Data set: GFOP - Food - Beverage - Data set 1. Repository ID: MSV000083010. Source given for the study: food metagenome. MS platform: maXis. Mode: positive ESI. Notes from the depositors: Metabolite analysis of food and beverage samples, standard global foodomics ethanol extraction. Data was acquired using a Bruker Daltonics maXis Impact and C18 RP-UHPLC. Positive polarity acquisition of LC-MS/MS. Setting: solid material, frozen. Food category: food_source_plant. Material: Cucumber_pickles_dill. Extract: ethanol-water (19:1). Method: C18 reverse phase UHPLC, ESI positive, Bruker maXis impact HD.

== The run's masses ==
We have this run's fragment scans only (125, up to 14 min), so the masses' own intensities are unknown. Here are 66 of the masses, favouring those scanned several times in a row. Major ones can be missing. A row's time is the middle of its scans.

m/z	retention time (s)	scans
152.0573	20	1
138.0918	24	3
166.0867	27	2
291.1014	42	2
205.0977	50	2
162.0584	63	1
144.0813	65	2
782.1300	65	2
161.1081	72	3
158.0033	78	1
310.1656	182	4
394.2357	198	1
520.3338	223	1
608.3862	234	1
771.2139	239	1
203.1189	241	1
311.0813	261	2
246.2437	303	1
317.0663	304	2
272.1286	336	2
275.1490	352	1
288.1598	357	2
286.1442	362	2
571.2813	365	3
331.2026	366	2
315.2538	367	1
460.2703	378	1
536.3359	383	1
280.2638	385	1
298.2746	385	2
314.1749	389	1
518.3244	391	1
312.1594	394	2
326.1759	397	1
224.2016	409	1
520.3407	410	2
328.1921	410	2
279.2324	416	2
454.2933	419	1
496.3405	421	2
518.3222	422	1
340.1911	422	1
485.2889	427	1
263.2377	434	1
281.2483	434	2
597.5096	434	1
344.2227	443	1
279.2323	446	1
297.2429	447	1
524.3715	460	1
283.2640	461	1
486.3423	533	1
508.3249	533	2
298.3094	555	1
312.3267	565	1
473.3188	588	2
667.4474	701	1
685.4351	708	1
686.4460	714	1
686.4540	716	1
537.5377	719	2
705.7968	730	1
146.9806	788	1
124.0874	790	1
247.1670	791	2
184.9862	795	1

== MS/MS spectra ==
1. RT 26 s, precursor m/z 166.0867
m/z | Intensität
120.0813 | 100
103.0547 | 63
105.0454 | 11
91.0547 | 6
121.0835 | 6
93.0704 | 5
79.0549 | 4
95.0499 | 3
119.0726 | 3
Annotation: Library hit: Phenylalanine; C9H11NO2; [M+H]+; c1cccc(CC(N)C(=O)O)c1.

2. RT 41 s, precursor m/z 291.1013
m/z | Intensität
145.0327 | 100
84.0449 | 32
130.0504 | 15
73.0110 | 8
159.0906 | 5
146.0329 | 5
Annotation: Peaks explained: 145.0327 C6H9O2S+, 130.0504 C5H8NO3+, 84.0449 C4H6NO+, 73.0110 C3H5S+. Level 2: Glutamyl-S-allylcysteine | C11H18N2O5S | [M+H]+ | C=CCSCC(NC(=O)CCC(N)C(=O)O)C(=O)O

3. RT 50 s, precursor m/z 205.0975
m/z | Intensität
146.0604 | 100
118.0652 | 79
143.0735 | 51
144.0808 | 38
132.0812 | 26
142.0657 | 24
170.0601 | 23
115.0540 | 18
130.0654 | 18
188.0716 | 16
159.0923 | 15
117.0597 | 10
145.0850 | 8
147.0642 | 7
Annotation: Assigned ions: 146.0604 C9H8NO+, 144.0808 C10H10N+, 132.0812 C9H10N+, 118.0652 C8H8N+. Tryptophan, C11H12N2O2, [M+H]+, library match (level 2). SMILES NC(Cc1c[nH]c2ccccc12)C(=O)O Regioisomers cannot be ruled out by MS2.

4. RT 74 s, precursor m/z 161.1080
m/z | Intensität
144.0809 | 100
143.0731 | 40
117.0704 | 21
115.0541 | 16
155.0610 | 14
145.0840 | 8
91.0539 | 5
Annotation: Mass differences fit NH3 to 144.0809. [M+H]+ of C10H12N2, probably Tryptamine, NCCc1c[nH]c2ccccc12. Estimated probability 0.83.
Candidates for C10H12N2 [M+H]+, with the chance of each: Tryptamine, NCCc1c[nH]c2ccccc12: 0.83; other: 0.17

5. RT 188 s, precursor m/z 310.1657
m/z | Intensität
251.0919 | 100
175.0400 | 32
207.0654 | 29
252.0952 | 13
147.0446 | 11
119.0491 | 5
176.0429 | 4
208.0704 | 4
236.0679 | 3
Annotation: Sinapine, C16H24NO5, [M]+, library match (level 2). SMILES COc1cc(C=CC(=O)OCC[N+](C)(C)C)cc(OC)c1O No standard was run, so an isomer is possible.

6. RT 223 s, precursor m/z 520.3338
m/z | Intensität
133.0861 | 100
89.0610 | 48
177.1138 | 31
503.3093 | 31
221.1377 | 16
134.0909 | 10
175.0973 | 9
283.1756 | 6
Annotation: undecaethylene glycol, OCCOCCOCCOCCOCCOCCOCCOCCOCCOCCOCCO; C22H46O12, [M+NH4]+. No standard was run. Estimated probability 0.93. Likely class: Organooxygen compounds.
Candidates for C22H46O12 [M+NH4]+, with the chance of each: undecaethylene glycol, OCCOCCOCCOCCOCCOCCOCCOCCOCCOCCOCCO: 0.93; other: 0.07

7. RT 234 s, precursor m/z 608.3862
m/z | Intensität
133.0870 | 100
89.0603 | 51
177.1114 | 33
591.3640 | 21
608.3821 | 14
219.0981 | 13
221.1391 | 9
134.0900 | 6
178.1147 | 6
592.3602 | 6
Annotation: [M+NH4]+ of C26H54O14; best candidate, uncertain: HO-PEG13-OH, OCCOCCOCCOCCOCCOCCOCCOCCOCCOCCOCCOCCOCCO. This scan alone may not settle the call. Estimated probability 0.70.
Candidates for C26H54O14 [M+NH4]+, with the chance of each: HO-PEG13-OH, OCCOCCOCCOCCOCCOCCOCCOCCOCCOCCOCCOCCOCCO: 0.70; other: 0.30

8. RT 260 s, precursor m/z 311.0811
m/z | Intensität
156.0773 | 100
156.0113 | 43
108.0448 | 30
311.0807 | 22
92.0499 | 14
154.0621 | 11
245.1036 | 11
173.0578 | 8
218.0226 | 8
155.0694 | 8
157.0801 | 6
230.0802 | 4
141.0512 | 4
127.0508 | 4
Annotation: [M+H]+ of C12H14N4O4S, probably Sulfadimethoxine, COc1cc(NS(=O)(=O)c2ccc(N)cc2)nc(OC)n1. Estimated probability 0.79.
Candidates for C12H14N4O4S [M+H]+, with the chance of each: Sulfadimethoxine, COc1cc(NS(=O)(=O)c2ccc(N)cc2)nc(OC)n1: 0.79; sulphamoprine, COc1cc(OC)nc(NS(=O)(=O)c2ccc(N)cc2)n1: 0.09; Sulfadoxine, COc1ncnc(NS(=O)(=O)c2ccc(N)cc2)c1OC: 0.05; other: 0.07

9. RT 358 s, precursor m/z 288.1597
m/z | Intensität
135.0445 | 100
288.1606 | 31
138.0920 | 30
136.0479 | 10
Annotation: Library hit: Piperanine; C17H21NO3; [M+H]+; O=C(C=CCCc1ccc2c(c1)OCO2)N1CCCCC1. No standard was run, so an isomer is possible.

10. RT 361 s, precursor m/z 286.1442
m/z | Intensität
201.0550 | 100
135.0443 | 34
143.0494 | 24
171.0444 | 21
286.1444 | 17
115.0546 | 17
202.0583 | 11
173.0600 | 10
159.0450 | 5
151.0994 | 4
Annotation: The precursor loses C5H11N (piperidine) to 201.0550. Piperine, C17H19NO3, [M+H]+, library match (level 2). SMILES c1cc(C=CC=CC(=O)N2CCCCC2)cc2c1OCO2 Isomers are not excluded. (Alkaloids and derivatives)

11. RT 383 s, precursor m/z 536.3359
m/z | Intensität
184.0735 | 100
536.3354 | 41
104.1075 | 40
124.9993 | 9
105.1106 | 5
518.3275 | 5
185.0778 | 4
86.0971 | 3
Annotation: A weak lead: LPC 18:2;O, C26H50NO8P, [M+H]+. Estimated probability 0.95.

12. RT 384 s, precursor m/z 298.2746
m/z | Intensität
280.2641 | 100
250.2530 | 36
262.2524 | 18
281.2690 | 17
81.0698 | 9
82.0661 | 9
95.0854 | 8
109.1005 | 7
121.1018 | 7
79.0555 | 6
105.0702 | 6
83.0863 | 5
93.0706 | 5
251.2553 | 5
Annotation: Mass differences fit H2O to 280.2641. A weak lead: SPB 18:2;O2, C18H35NO2, [M+H]+. Estimated probability 0.60.

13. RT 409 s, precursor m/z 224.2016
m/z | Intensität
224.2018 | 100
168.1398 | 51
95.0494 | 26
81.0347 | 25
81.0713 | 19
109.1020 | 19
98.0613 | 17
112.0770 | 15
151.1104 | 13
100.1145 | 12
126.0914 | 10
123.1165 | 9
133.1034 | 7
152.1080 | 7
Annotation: Mass differences fit C4H8 to 168.1398. A weak lead: FA 10:1 amide of pyrrolidine, C14H25NO, [M+H]+. This scan alone may not settle the call. Estimated probability 0.65.

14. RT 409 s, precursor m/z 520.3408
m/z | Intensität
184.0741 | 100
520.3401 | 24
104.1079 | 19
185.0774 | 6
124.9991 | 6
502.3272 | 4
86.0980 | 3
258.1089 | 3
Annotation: Peaks explained: 184.0741 C5H15NO4P+, 104.1079 C5H14NO+. [M+H]+ of LPC 18:2, C26H50NO7P (rule-based lipid annotation). The chain is known only by its carbons and double bonds.

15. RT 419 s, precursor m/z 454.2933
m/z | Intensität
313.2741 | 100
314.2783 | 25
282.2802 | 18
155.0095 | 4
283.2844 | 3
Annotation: [M+H]+ of LPE 16:0, C21H44NO7P (rule-based lipid annotation). Branching and the place of the chain on the backbone are not determined.

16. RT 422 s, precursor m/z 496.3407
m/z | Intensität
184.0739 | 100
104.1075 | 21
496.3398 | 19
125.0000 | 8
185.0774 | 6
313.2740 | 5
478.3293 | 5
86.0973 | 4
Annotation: Level 3: LPC 16:0 | C24H50NO7P | [M+H]+. The spectrum gives chain length, not branching or attachment site.

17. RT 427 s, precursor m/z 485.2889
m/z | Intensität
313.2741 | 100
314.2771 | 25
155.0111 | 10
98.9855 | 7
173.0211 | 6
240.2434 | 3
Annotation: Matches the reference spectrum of LPG 16:0: C22H45O9P, ion [M+H]+. The spectrum gives chain length, not branching or attachment site.

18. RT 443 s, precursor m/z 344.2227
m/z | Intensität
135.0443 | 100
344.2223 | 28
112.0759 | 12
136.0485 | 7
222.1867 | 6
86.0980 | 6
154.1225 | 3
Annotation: C21H29NO3, seen as [M+H]+. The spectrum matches Piperolein B, O=C(CCCCCCC=Cc1ccc2c(c1)OCO2)N1CCCCC1 (MSI level 2). Class: Organoheterocyclic compounds / Benzodioxoles.

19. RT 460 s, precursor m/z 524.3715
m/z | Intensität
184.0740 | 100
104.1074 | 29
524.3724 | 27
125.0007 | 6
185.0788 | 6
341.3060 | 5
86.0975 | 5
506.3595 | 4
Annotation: Peaks explained: 341.3060 C21H41O3+, 184.0740 C5H15NO4P+, 125.0007 C2H6O4P+, 104.1074 C5H14NO+. Lipid: LPC 18:0 (C26H54NO7P, [M+H]+). The spectrum gives chain length, not branching or attachment site.

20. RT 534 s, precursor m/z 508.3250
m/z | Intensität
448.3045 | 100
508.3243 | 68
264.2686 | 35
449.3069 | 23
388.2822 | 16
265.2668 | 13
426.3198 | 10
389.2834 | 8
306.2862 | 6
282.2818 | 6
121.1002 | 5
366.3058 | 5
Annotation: Mass differences fit C2H4O2 to 448.3045. Assigned product ions: 448.3045 C24H43NNaO5+, 264.2686 C18H34N+. Tentatively [(2S,3S,4R)-2-acetamido-3,4-diacetyloxyoctadecyl] acetate, CCCCCCCCCCCCCCC(OC(C)=O)C(OC(C)=O)C(COC(C)=O)NC(C)=O or a related isomer (C26H47NO7, [M+Na]+). Estimated probability 0.50. Likely class: Carboxylic acids and derivatives.
Candidates for C26H47NO7 [M+Na]+, with the chance of each: [(2S,3S,4R)-2-acetamido-3,4-diacetyloxyoctadecyl] acetate, CCCCCCCCCCCCCCC(OC(C)=O)C(OC(C)=O)C(COC(C)=O)NC(C)=O: 0.33; CC(=O)NC(COC(C)=O)C(OC(C)=O)C(CCCCCCCCCCCC(C)C)OC(C)=O (in silico): 0.07; [(2R,3R,6S)-2-acetamido-3,6-diacetyloxyoctadecyl] acetate, CCCCCCCCCCCCC(CCC(OC(C)=O)C(COC(C)=O)NC(C)=O)OC(C)=O: 0.05; other: 0.55

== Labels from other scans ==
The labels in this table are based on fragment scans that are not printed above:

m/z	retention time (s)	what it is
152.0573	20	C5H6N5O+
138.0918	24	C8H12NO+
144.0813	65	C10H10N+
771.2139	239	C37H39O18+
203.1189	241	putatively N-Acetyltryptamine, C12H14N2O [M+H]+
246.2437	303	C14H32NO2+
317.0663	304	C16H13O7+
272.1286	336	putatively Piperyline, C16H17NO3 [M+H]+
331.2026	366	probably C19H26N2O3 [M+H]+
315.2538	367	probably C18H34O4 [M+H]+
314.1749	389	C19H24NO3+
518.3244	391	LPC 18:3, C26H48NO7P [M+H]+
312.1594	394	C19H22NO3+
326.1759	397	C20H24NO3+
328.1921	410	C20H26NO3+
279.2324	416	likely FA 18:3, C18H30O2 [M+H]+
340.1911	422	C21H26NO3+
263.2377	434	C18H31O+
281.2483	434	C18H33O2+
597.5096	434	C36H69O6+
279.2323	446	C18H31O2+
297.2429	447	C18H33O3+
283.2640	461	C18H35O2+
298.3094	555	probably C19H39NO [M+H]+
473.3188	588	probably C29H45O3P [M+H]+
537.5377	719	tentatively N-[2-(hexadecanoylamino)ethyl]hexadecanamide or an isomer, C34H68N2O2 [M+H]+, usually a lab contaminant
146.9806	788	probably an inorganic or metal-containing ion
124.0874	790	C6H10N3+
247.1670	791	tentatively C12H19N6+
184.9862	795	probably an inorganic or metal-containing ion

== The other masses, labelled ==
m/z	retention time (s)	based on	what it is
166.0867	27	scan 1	putatively Phenylalanine, C9H11NO2 [M+H]+
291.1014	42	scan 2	putatively Glutamyl-S-allylcysteine, C11H18N2O5S [M+H]+
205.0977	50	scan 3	putatively Tryptophan, C11H12N2O2 [M+H]+
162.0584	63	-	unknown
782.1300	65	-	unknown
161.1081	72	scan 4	likely Tryptamine, C10H12N2 [M+H]+
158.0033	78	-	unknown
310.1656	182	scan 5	putatively Sinapine, C16H24NO5 [M]+
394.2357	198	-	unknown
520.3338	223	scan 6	undecaethylene glycol, C22H46O12 [M+NH4]+, usually a lab contaminant
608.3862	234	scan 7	tentatively HO-PEG13-OH, C26H54O14 [M+NH4]+, usually a lab contaminant
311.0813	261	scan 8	likely Sulfadimethoxine, C12H14N4O4S [M+H]+, often an added standard
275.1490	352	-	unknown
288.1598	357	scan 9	putatively Piperanine, C17H21NO3 [M+H]+
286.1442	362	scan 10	putatively Piperine, C17H19NO3 [M+H]+
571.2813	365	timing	probably [2M+H]+ of the molecule that gives 286.1442 (putatively Piperine)
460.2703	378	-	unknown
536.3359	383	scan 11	tentatively LPC 18:2;O, C26H50NO8P [M+H]+
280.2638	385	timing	probably [M+H-H2O]+ of the molecule that gives 298.2746 (tentatively SPB 18:2;O2)
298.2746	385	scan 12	tentatively SPB 18:2;O2, C18H35NO2 [M+H]+
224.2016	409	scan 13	tentatively FA 10:1 amide of pyrrolidine, C14H25NO [M+H]+
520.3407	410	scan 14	LPC 18:2, C26H50NO7P [M+H]+
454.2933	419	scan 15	LPE 16:0, C21H44NO7P [M+H]+
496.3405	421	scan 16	LPC 16:0, C24H50NO7P [M+H]+
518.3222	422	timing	probably [M+Na]+ of the molecule that gives 496.3405 (LPC 16:0)
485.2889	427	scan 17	putatively LPG 16:0, C22H45O9P [M+H]+
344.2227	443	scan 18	putatively Piperolein B, C21H29NO3 [M+H]+
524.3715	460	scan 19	LPC 18:0, C26H54NO7P [M+H]+
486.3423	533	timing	probably [M+H]+ of the molecule that gives 508.3249 (C26H47NO7)
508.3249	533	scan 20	tentatively [(2S,3S,4R)-2-acetamido-3,4-diacetyloxyoctadecyl] acetate or an isomer, C26H47NO7 [M+Na]+
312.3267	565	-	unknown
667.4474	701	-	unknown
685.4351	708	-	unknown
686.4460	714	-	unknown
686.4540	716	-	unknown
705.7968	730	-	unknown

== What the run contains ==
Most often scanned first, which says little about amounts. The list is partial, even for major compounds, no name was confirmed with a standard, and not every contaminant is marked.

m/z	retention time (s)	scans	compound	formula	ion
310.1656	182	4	putatively Sinapine	C16H24NO5	[M]+
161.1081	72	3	likely Tryptamine	C10H12N2	[M+H]+
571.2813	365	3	putatively Piperine	C17H19NO3	probably [2M+H]+
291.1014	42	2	putatively Glutamyl-S-allylcysteine	C11H18N2O5S	[M+H]+
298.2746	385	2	tentatively SPB 18:2;O2	C18H35NO2	[M+H]+
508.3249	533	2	tentatively [(2S,3S,4R)-2-acetamido-3,4-diacetyloxyoctadecyl] acetate or an isomer	C26H47NO7	[M+Na]+
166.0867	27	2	putatively Phenylalanine	C9H11NO2	[M+H]+
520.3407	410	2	LPC 18:2	C26H50NO7P	[M+H]+
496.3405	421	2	LPC 16:0	C24H50NO7P	[M+H]+
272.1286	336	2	putatively Piperyline	C16H17NO3	[M+H]+
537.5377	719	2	tentatively N-[2-(hexadecanoylamino)ethyl]hexadecanamide or an isomer, usually a lab contaminant	C34H68N2O2	[M+H]+
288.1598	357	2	putatively Piperanine	C17H21NO3	[M+H]+
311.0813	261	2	likely Sulfadimethoxine, often an added standard	C12H14N4O4S	[M+H]+
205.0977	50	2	putatively Tryptophan	C11H12N2O2	[M+H]+
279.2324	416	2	likely FA 18:3	C18H30O2	[M+H]+
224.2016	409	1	tentatively FA 10:1 amide of pyrrolidine	C14H25NO	[M+H]+
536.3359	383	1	tentatively LPC 18:2;O	C26H50NO8P	[M+H]+
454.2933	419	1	LPE 16:0	C21H44NO7P	[M+H]+
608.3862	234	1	tentatively HO-PEG13-OH, usually a lab contaminant	C26H54O14	[M+NH4]+
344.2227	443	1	putatively Piperolein B	C21H29NO3	[M+H]+
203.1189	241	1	putatively N-Acetyltryptamine	C12H14N2O	[M+H]+
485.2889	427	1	putatively LPG 16:0	C22H45O9P	[M+H]+
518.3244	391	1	LPC 18:3	C26H48NO7P	[M+H]+
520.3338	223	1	undecaethylene glycol, usually a lab contaminant	C22H46O12	[M+NH4]+
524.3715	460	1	LPC 18:0	C26H54NO7P	[M+H]+